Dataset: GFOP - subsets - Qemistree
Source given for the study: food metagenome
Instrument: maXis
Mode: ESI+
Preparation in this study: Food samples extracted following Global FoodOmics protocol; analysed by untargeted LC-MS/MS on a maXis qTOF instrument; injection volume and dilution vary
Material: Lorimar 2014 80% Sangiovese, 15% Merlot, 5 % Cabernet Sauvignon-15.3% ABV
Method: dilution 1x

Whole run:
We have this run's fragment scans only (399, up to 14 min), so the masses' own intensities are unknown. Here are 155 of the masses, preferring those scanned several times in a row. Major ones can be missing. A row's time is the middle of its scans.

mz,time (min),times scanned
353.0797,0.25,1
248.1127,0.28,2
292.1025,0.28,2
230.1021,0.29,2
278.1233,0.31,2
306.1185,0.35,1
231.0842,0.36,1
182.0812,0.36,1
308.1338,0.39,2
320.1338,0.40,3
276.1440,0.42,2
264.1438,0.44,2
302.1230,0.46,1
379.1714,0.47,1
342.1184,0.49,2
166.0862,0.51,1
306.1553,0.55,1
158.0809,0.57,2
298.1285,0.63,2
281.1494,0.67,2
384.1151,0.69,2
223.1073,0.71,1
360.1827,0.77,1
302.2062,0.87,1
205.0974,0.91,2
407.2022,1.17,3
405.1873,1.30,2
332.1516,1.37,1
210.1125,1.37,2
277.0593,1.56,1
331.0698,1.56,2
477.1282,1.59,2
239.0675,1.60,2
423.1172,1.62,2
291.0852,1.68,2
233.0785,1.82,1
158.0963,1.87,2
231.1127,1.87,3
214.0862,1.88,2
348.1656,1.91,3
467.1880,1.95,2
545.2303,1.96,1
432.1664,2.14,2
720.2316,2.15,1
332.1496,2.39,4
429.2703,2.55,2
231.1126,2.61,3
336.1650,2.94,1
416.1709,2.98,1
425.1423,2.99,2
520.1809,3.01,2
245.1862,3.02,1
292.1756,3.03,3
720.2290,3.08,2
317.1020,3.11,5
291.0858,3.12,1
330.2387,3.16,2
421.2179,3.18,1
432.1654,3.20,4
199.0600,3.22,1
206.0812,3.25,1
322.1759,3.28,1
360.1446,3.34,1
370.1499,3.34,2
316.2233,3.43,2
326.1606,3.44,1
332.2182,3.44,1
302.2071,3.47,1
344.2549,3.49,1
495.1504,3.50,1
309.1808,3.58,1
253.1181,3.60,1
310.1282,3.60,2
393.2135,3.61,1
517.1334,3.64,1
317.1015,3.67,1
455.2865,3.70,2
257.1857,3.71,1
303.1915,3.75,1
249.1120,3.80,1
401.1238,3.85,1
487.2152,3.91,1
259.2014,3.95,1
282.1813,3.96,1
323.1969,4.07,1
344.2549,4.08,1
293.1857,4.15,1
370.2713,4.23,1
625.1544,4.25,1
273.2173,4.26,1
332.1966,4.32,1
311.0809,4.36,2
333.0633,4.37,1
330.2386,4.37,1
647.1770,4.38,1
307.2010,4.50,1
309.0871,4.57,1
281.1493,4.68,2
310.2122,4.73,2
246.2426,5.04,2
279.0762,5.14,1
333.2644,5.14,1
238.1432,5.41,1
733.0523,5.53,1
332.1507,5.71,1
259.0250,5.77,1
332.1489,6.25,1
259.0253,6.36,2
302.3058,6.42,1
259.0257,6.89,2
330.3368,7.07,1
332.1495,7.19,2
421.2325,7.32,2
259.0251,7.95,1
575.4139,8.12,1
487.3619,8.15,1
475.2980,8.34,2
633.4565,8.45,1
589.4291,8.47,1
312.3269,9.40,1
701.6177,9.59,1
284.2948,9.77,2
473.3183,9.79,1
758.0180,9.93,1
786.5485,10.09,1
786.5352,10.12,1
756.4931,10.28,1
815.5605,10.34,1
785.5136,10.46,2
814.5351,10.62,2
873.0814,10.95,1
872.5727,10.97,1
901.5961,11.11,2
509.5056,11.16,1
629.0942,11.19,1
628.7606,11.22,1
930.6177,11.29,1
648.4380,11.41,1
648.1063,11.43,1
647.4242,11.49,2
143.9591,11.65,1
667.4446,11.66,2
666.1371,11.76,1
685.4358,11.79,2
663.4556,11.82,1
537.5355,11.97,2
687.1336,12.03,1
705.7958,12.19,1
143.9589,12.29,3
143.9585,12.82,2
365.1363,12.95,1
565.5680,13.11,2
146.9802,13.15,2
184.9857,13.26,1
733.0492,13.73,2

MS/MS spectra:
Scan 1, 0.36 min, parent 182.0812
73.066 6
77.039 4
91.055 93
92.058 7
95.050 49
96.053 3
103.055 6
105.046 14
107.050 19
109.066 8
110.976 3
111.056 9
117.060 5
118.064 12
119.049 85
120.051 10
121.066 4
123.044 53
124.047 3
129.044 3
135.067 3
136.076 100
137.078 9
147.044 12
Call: Level 2: Tyrosine | C9H11NO3 | [M+H]+ | NC(Cc1ccc(O)cc1)C(=O)O.
Fragment ions: 77.039 = C6H5+ phenyl; 91.055 = C7H7+ benzyl/tropylium; 95.050 = C6H7O+ (C3H5NO2 lost); 103.055 = C8H7+ (CH5NO3 lost); 107.050 = C7H7O+ hydroxybenzyl; 118.064 = C8H8N+ (CH2O2 + H2O lost); 119.049 = C8H7O+ (CH5NO2 lost); 123.044 = C7H7O2+ (C2H5NO lost); 136.076 = C8H10NO+ tyrosine immonium; 147.044 = C9H7O2+ (H2O + NH3 lost)

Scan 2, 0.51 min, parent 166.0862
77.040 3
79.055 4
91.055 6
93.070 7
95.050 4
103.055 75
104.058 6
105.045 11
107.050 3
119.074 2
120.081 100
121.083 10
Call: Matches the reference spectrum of Phenylalanine. Formula C9H11NO2, ion [M+H]+, structure c1ccc(CC(N)C(=O)O)cc1.
Fragment ions: 91.055 = C7H7+ benzyl/tropylium; 93.070 = C7H9+ (C2H3NO2 lost); 95.050 = C6H7O+ (C3H5NO lost); 103.055 = C8H7+ (CH5NO2 lost); 120.081 = C8H10N+ phenylalanine immonium

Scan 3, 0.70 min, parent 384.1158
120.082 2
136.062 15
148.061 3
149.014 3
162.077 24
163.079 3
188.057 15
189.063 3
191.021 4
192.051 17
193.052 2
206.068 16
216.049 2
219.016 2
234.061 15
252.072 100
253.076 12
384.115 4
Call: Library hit: S-N6-succinyladenosine; C14H17N5O8; [M+H]+; O=C(O)CC(Nc1ncnc2c1ncn2C1OC(CO)C(O)C1O)C(=O)O. Isomers are not excluded.
Fragment ions: 136.062 = C5H6N5+ protonated adenine; 162.077 = C7H8N5+; 188.057 = C8H6N5O+; 192.051 = C7H6N5O2+; 206.068 = C8H8N5O2+; 252.072 = C9H10N5O4+; 384.115 = C14H18N5O8+ (precursor)

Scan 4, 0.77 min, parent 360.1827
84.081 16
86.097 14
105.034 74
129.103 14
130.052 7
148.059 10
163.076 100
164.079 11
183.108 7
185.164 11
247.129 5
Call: [M+NH4]+ of C20H22O5; best candidate, uncertain: Di(propylene glycol) dibenzoate, CC(COCC(C)OC(=O)c1ccccc1)OC(=O)c1ccccc1.
Possible structures for C20H22O5 [M+NH4]+ (probability): Di(propylene glycol) dibenzoate, CC(COCC(C)OC(=O)c1ccccc1)OC(=O)c1ccccc1 (60%); 2-(2-benzoyloxypropoxy)propyl benzoate, CC(COC(=O)c1ccccc1)OCC(C)OC(=O)c1ccccc1 (14%); 2-(1-benzoyloxypropan-2-yloxy)propyl benzoate, CC(COC(=O)c1ccccc1)OC(C)COC(=O)c1ccccc1 (6%); 3-(3-benzoyloxypropoxy)propyl benzoate, O=C(OCCCOCCCOC(=O)c1ccccc1)c1ccccc1 (4%); something else (16%)
Fragment ions: 105.034 = C7H5O+; 163.076 = C10H11O2+

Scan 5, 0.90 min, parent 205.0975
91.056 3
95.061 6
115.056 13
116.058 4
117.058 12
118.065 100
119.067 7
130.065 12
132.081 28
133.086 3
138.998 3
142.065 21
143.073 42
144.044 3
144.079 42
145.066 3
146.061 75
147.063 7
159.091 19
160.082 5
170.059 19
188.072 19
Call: [M+H]+ of Tryptophan (C11H12N2O2); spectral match. NC(Cc1c[nH]c2ccccc12)C(=O)O.
Fragment ions: 117.058 = C8H7N+•; 118.065 = C8H8N+ (C3H5NO2 lost); 130.065 = C9H8N+ indolylmethyl (quinolinium); 132.081 = C9H10N+ (C2H3NO2 lost); 142.065 = C10H8N+ (CH5NO2 lost); 143.073 = C10H9N+•; 159.091 = C10H11N2+ tryptophan immonium; 170.059 = C11H8NO+ (H2O + NH3 lost)

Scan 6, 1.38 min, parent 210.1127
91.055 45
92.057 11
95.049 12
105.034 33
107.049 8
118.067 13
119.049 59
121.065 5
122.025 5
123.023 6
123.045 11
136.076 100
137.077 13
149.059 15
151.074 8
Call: [M+H]+ of C11H15NO3: Tyrosine ethyl ester, CCOC(=O)C(N)Cc1ccc(O)cc1. Class: Carboxylic acids and derivatives.
Possible structures for C11H15NO3 [M+H]+ (probability): Tyrosine ethyl ester, CCOC(=O)C(N)Cc1ccc(O)cc1 (92%); something else (8%)
Fragment ions: 91.055 = C7H7+ benzyl/tropylium; 95.049 = C6H7O+; 105.034 = C7H5O+; 107.049 = C7H7O+ hydroxybenzyl; 119.049 = C8H7O+ (C3H9NO2 lost); 121.065 = C8H9O+ (C3H7NO2 lost); 136.076 = C8H10NO+ tyrosine immonium; 149.059 = C9H9O2+ (C2H7NO lost); 151.074 = C9H11O2+ (C2H5NO lost)

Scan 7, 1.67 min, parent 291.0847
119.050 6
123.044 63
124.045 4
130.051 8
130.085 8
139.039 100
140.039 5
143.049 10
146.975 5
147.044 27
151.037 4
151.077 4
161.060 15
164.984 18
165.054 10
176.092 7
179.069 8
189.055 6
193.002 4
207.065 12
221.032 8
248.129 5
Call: [M+H]+ of epicatechin (C15H14O6); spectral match. c1(O)ccc(C2Oc3cc(O)cc(O)c3CC2O)cc1O Could also be 3`,4,4`,5,7-Pentahydroxyflavan (Oc1cc(O)c2c(c1)OC(c1ccc(O)c(O)c1)CC2O).
Fragment ions: 123.044 = C7H7O2+; 139.039 = C7H7O3+; 143.049 = C10H7O+; 147.044 = C9H7O2+; 161.060 = C10H9O2+; 165.054 = C9H9O3+; 179.069 = C10H11O3+; 189.055 = C11H9O3+; 207.065 = C11H11O4+ (C4H4O2 lost)

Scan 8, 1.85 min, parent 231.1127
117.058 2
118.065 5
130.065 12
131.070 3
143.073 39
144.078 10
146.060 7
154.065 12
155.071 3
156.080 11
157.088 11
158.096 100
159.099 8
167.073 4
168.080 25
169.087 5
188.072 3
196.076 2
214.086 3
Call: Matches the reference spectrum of Tetrahydroharman-3-carboxylic acid. Formula C13H14N2O2, ion [M+H]+, structure CC1NC(C(=O)O)Cc2c1[nH]c1ccccc21.
Fragment ions: 118.065 = C8H8N+; 130.065 = C9H8N+ indolylmethyl (quinolinium); 143.073 = C10H9N+•; 146.060 = C9H8NO+ (C4H7NO lost); 154.065 = C11H8N+ (C2H7NO2 lost); 156.080 = C11H10N+ (C2H5NO2 lost); 157.088 = C11H11N+•; 158.096 = C11H12N+ (C2H3NO2 lost); 168.080 = C12H10N+ (CH5NO2 lost); 196.076 = C13H10NO+ (H2O + NH3 lost); 214.086 = C13H12NO2+ (NH3 lost)

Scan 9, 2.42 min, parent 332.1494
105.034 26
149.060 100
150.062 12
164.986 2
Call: Likely Diethylene glycol dibenzoate, O=C(OCCOCCOC(=O)c1ccccc1)c1ccccc1 or a close isomer (C18H18O5, [M+NH4]+).
Possible structures for C18H18O5 [M+NH4]+ (probability): Diethylene glycol dibenzoate, O=C(OCCOCCOC(=O)c1ccccc1)c1ccccc1 (49%); something else (51%)
Fragment ions: 105.034 = C7H5O+; 149.060 = C9H9O2+

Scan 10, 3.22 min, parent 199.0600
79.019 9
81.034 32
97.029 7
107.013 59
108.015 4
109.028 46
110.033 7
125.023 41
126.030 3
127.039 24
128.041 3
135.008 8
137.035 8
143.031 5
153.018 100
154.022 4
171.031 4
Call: Tentative: Ethyl gallate (C9H10O5, [M+H]+), CCOC(=O)c1cc(O)c(O)c(O)c1, or a close isomer.
Fragment ions: 81.034 = C5H5O+; 97.029 = C5H5O2+; 109.028 = C6H5O2+ (C3H6O3 lost); 125.023 = C6H5O3+ (C3H6O2 lost); 127.039 = C6H7O3+ (C3H4O2 lost); 153.018 = C7H5O4+ (C2H6O lost)

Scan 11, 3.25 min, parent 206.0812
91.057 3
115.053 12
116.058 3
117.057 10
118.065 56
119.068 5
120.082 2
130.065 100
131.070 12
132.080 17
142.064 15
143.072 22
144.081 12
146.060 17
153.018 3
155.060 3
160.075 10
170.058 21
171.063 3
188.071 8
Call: Neutral formula C11H11NO3 ([M+H]+); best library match Indolelactic acid, SMILES O=C(O)C(O)Cc1c[nH]c2ccccc12.
Fragment ions: 115.053 = C9H7+ (C2H5NO3 lost); 117.057 = C8H7N+•; 118.065 = C8H8N+ (C3H4O3 lost); 130.065 = C9H8N+ indolylmethyl (quinolinium); 132.080 = C9H10N+ (C2H2O3 lost); 143.072 = C10H9N+•; 144.081 = C10H10N+ (CH2O3 lost); 146.060 = C9H8NO+ (C2H4O2 lost); 160.075 = C10H10NO+ (CH2O2 lost); 188.071 = C11H10NO2+ (H2O lost)

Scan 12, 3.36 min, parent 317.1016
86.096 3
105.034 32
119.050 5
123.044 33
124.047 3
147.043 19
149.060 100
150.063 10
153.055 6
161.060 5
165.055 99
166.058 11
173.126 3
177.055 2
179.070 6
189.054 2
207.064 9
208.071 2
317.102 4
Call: Level 3: related to the [M+H]+ ion of 3`,4,4`,5,7-Pentahydroxyflavan, Oc1cc(O)c2c(c1)OC(c1ccc(O)c(O)c1)CC2O, with +C2H2 (+26.0157 Da). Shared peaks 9, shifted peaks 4. So [M+H]+ of C17H16O6. The scaffold is a hypothesis.
Fragment ions: 119.050 = C8H7O+; 123.044 = C7H7O2+; 147.043 = C9H7O2+; 149.060 = C9H9O2+; 153.055 = C8H9O3+; 161.060 = C10H9O2+; 165.055 = C9H9O3+; 177.055 = C10H9O3+; 179.070 = C10H11O3+; 189.054 = C11H9O3+; 317.102 = C17H17O6+ (precursor)

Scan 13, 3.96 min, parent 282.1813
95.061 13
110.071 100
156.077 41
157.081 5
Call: Likely 3-(1H-imidazol-5-yl)-2-(octanoylamino)propanoic acid, CCCCCCCC(=O)NC(Cc1cnc[nH]1)C(=O)O or a close isomer (C14H23N3O3, [M+H]+).
Possible structures for C14H23N3O3 [M+H]+ (probability): 3-(1H-imidazol-5-yl)-2-(octanoylamino)propanoic acid, CCCCCCCC(=O)NC(Cc1cnc[nH]1)C(=O)O (18%); something else (82%)
Fragment ions: 95.061 = C5H7N2+; 110.071 = C5H8N3+; 156.077 = C6H10N3O2+

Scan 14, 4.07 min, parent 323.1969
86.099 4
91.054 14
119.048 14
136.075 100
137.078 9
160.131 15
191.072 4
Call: Tentatively CCOC(=O)C(CC(C)C)NC(=O)C(N)Cc1ccc(O)cc1 or a related isomer (C17H26N2O4, [M+H]+). Class: Carboxylic acids and derivatives.
Possible structures for C17H26N2O4 [M+H]+ (probability): CCOC(=O)C(CC(C)C)NC(=O)C(N)Cc1ccc(O)cc1 (17%); something else (83%)
Fragment ions: 91.054 = C7H7+; 119.048 = C8H7O+; 136.075 = C8H10NO+

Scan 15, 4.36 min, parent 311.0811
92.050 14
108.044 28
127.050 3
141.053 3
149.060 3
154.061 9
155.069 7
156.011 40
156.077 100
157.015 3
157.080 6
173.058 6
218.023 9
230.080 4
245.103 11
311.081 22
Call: [M+H]+ of C12H14N4O4S, probably Sulfadimethoxine, COc1cc(NS(=O)(=O)c2ccc(N)cc2)nc(OC)n1.
Possible structures for C12H14N4O4S [M+H]+ (probability): Sulfadimethoxine, COc1cc(NS(=O)(=O)c2ccc(N)cc2)nc(OC)n1 (79%); sulphamoprine, COc1cc(OC)nc(NS(=O)(=O)c2ccc(N)cc2)n1 (9%); Sulfadoxine, COc1ncnc(NS(=O)(=O)c2ccc(N)cc2)c1OC (5%); something else (7%)
Fragment ions: 92.050 = C6H6N+; 108.044 = C6H6NO+; 154.061 = C6H8N3O2+; 156.011 = C6H6NO2S+; 156.077 = C6H10N3O2+; 218.023 = C6H8N3O4S+ (C6H7N lost); 245.103 = C12H13N4O2+ (H2O2S lost); 311.081 = C12H15N4O4S+ (precursor)

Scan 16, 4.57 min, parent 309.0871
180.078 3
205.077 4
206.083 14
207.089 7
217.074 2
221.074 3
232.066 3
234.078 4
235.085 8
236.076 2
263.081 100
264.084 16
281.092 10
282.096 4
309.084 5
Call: [M+H]+ of C17H12N2O4, probably Flazin, O=C(O)c1cc2c([nH]c3ccccc32)c(-c2ccc(CO)o2)n1. Class: Harmala alkaloids.
Possible structures for C17H12N2O4 [M+H]+ (probability): Flazin, O=C(O)c1cc2c([nH]c3ccccc32)c(-c2ccc(CO)o2)n1 (81%); something else (19%)
Fragment ions: 206.083 = C14H10N2+•; 263.081 = C16H11N2O2+ (CH2O2 lost); 281.092 = C16H13N2O3+ (CO lost); 309.084 = C17H13N2O4+ (precursor)

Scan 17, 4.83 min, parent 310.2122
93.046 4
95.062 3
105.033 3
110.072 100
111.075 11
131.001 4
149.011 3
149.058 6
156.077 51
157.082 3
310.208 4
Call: [M+H]+ of C16H27N3O3; best candidate, uncertain: C10:0 N-Acyl Histidine, CCCCCCCCCC(=O)NC(Cc1cnc[nH]1)C(=O)O.
Possible structures for C16H27N3O3 [M+H]+ (probability): C10:0 N-Acyl Histidine, CCCCCCCCCC(=O)NC(Cc1cnc[nH]1)C(=O)O (60%); something else (40%)
Fragment ions: 110.072 = C5H8N3+; 156.077 = C6H10N3O2+

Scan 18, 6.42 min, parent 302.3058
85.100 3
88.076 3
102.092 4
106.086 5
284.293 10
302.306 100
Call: Tentatively 2,2'-(Tetradecylimino)diethanol, CCCCCCCCCCCCCCN(CCO)CCO or a related isomer (C18H39NO2, [M+H]+).
Possible structures (probability): 2,2'-(Tetradecylimino)diethanol, CCCCCCCCCCCCCCN(CCO)CCO as [M+H]+ (38%); stearic acid, CCCCCCCCCCCCCCCCCC(=O)O as [M+NH4]+ (6%); something else (56%)
Fragment ions: 88.076 = C4H10NO+; 102.092 = C5H12NO+; 106.086 = C4H12NO2+; 284.293 = C18H38NO+ (H2O lost); 302.306 = C18H40NO2+ (precursor)

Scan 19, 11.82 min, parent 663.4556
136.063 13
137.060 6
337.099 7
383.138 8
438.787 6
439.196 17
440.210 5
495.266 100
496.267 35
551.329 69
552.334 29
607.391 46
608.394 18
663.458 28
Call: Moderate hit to Tris(2,4-di-tert-butylphenyl)phosphate, CC(C)(C)c1ccc(OP(=O)(Oc2ccc(C(C)(C)C)cc2C(C)(C)C)Oc2ccc(C(C)(C)C)cc2C(C)(C)C)c(C(C)(C)C)c1; C42H63O4P as [M+H]+. The formula is firmer than the structure.
Fragment ions: 495.266 = C30H40O4P+; 551.329 = C34H48O4P+; 607.391 = C38H56O4P+ (C4H8 lost); 663.458 = C42H64O4P+ (precursor)

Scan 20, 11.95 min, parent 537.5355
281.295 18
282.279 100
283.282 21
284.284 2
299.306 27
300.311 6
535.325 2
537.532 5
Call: Tentatively N-[2-(hexadecanoylamino)ethyl]hexadecanamide, CCCCCCCCCCCCCCCC(=O)NCCNC(=O)CCCCCCCCCCCCCCC or a related isomer (C34H68N2O2, [M+H]+). Class: Fatty Acyls.
Fragment ions: 281.295 = C18H37N2+; 282.279 = C18H36NO+; 299.306 = C18H39N2O+; 537.532 = C34H69N2O2+ (precursor)

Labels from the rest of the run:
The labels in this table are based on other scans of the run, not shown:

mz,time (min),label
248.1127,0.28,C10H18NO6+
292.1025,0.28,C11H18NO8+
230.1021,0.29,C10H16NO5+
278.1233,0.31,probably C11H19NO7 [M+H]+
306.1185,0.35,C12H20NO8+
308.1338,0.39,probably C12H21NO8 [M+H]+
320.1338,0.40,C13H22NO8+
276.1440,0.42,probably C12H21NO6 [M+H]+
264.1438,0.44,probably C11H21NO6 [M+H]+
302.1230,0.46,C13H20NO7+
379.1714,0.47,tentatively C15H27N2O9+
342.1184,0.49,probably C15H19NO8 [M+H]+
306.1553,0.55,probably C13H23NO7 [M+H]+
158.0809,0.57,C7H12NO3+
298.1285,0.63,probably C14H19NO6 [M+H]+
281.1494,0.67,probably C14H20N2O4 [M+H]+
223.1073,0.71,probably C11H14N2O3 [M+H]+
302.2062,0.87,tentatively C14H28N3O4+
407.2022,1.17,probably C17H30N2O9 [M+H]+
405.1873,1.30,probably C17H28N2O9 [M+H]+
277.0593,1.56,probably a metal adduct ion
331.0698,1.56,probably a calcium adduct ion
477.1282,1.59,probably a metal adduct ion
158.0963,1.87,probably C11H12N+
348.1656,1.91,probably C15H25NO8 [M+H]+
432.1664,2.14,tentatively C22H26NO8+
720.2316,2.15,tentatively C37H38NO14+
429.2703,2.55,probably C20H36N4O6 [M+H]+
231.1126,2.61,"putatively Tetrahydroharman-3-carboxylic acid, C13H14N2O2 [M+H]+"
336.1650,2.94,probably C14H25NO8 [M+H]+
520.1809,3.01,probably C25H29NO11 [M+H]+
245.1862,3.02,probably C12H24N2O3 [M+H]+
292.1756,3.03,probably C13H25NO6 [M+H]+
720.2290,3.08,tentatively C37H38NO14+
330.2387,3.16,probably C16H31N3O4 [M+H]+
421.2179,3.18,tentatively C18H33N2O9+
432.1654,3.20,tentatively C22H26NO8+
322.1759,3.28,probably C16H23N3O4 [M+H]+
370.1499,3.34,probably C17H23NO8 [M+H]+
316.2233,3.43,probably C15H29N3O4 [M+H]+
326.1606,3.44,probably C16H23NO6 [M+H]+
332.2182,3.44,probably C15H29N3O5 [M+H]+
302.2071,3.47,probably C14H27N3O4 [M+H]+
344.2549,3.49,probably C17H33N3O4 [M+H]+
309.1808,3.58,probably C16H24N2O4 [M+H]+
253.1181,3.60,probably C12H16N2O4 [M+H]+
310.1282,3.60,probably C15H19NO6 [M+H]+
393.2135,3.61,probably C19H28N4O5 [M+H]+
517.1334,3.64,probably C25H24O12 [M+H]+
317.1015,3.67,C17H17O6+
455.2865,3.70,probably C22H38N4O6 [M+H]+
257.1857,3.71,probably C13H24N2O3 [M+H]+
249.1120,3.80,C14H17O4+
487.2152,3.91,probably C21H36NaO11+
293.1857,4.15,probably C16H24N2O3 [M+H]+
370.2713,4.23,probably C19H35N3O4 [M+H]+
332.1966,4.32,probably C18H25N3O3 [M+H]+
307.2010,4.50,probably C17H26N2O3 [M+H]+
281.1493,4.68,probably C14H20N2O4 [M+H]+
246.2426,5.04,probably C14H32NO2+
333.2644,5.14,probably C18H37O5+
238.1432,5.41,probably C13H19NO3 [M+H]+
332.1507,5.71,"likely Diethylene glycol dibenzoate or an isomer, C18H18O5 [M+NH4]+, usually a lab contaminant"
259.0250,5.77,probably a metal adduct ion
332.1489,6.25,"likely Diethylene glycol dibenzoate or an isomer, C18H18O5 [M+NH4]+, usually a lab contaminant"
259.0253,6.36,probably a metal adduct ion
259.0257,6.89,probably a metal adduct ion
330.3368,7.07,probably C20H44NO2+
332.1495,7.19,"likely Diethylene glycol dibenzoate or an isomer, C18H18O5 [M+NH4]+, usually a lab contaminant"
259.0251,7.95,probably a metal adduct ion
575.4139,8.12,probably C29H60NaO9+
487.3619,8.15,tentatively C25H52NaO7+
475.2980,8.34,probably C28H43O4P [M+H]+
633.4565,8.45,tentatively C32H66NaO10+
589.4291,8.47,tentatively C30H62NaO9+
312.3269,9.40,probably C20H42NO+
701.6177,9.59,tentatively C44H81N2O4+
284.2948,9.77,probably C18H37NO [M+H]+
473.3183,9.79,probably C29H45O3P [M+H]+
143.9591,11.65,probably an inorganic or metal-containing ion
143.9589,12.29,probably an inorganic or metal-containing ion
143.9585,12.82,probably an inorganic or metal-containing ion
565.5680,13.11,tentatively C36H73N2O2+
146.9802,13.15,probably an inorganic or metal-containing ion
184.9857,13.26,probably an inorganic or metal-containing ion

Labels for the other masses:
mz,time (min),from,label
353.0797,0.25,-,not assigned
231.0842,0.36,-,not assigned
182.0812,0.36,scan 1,"putatively Tyrosine, C9H11NO3 [M+H]+"
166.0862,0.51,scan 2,"putatively Phenylalanine, C9H11NO2 [M+H]+"
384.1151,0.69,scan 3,"putatively S-N6-succinyladenosine, C14H17N5O8 [M+H]+"
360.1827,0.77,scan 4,"tentatively Di(propylene glycol) dibenzoate, C20H22O5 [M+NH4]+, usually a lab contaminant"
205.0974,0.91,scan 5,"putatively Tryptophan, C11H12N2O2 [M+H]+"
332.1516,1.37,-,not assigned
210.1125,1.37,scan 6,"Tyrosine ethyl ester, C11H15NO3 [M+H]+"
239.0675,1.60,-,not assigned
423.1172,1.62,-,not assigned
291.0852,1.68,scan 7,"putatively epicatechin or an isomer, C15H14O6 [M+H]+"
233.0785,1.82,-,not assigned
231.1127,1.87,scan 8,"putatively Tetrahydroharman-3-carboxylic acid, C13H14N2O2 [M+H]+"
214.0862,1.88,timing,probably [M+H-NH3]+ of the molecule that gives 231.1127 (putatively Tetrahydroharman-3-carboxylic acid)
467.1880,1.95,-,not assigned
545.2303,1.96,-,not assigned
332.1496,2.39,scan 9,"likely Diethylene glycol dibenzoate or an isomer, C18H18O5 [M+NH4]+, usually a lab contaminant"
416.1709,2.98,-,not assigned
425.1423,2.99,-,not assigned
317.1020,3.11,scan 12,probably C17H16O6 [M+H]+
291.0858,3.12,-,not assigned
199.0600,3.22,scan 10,"tentatively Ethyl gallate or an isomer, C9H10O5 [M+H]+"
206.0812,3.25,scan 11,"putatively Indolelactic acid, C11H11NO3 [M+H]+"
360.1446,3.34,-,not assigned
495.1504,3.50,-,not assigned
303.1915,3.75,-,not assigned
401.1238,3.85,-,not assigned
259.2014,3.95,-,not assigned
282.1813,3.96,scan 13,"likely 3-(1H-imidazol-5-yl)-2-(octanoylamino)propanoic acid or an isomer, C14H23N3O3 [M+H]+"
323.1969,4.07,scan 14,"tentatively CCOC(=O)C(CC(C)C)NC(=O)C(N)Cc1ccc(O)cc1 or an isomer, C17H26N2O4 [M+H]+"
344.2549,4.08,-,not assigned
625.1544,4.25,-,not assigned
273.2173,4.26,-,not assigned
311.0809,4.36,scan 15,"likely Sulfadimethoxine, C12H14N4O4S [M+H]+, often an added standard"
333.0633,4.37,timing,"probably [M+Na]+ of the molecule that gives 311.0809 (likely Sulfadimethoxine), often an added standard"
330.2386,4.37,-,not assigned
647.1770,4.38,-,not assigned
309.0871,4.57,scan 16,"likely Flazin, C17H12N2O4 [M+H]+"
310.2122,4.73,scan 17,"tentatively C10:0 N-Acyl Histidine, C16H27N3O3 [M+H]+"
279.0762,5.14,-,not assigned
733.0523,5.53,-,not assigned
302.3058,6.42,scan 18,"tentatively 2,2'-(Tetradecylimino)diethanol or an isomer, C18H39NO2 [M+H]+, usually a lab contaminant"
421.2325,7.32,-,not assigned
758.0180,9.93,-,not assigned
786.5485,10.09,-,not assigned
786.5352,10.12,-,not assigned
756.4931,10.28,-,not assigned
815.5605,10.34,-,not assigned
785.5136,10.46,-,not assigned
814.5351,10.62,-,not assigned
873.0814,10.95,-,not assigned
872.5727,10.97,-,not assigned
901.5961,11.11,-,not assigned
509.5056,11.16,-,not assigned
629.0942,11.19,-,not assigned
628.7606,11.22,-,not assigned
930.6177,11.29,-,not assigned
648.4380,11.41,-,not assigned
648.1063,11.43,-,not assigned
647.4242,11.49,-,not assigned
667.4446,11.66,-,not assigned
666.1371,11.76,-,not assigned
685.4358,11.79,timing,"probably [M+Na]+ of the molecule that gives 663.4556 (tentatively Tris(2,4-di-tert-butylphenyl)phosphate or an isomer), usually a lab contaminant"
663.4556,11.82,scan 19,"tentatively Tris(2,4-di-tert-butylphenyl)phosphate or an isomer, C42H63O4P [M+H]+, usually a lab contaminant"
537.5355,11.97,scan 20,"tentatively N-[2-(hexadecanoylamino)ethyl]hexadecanamide or an isomer, C34H68N2O2 [M+H]+, usually a lab contaminant"
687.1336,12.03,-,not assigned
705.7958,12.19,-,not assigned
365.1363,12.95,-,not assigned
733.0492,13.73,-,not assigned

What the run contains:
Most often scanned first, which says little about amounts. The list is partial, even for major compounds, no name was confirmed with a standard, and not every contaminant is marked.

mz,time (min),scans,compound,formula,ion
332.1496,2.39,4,"likely Diethylene glycol dibenzoate or an isomer, usually a lab contaminant",C18H18O5,[M+NH4]+
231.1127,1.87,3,putatively Tetrahydroharman-3-carboxylic acid,C13H14N2O2,[M+H]+
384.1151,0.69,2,putatively S-N6-succinyladenosine,C14H17N5O8,[M+H]+
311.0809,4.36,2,"likely Sulfadimethoxine, often an added standard",C12H14N4O4S,[M+H]+
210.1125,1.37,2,Tyrosine ethyl ester,C11H15NO3,[M+H]+
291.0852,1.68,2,putatively epicatechin or an isomer,C15H14O6,[M+H]+
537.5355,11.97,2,"tentatively N-[2-(hexadecanoylamino)ethyl]hexadecanamide or an isomer, usually a lab contaminant",C34H68N2O2,[M+H]+
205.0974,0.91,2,putatively Tryptophan,C11H12N2O2,[M+H]+
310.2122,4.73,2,tentatively C10:0 N-Acyl Histidine,C16H27N3O3,[M+H]+
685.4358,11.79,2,"tentatively Tris(2,4-di-tert-butylphenyl)phosphate or an isomer, usually a lab contaminant",C42H63O4P,probably [M+Na]+
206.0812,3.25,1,putatively Indolelactic acid,C11H11NO3,[M+H]+
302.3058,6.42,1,"tentatively 2,2'-(Tetradecylimino)diethanol or an isomer, usually a lab contaminant",C18H39NO2,[M+H]+
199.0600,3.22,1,tentatively Ethyl gallate or an isomer,C9H10O5,[M+H]+
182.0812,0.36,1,putatively Tyrosine,C9H11NO3,[M+H]+
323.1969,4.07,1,tentatively CCOC(=O)C(CC(C)C)NC(=O)C(N)Cc1ccc(O)cc1 or an isomer,C17H26N2O4,[M+H]+
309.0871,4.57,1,likely Flazin,C17H12N2O4,[M+H]+
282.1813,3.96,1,likely 3-(1H-imidazol-5-yl)-2-(octanoylamino)propanoic acid or an isomer,C14H23N3O3,[M+H]+
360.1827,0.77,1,"tentatively Di(propylene glycol) dibenzoate, usually a lab contaminant",C20H22O5,[M+NH4]+
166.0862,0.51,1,putatively Phenylalanine,C9H11NO2,[M+H]+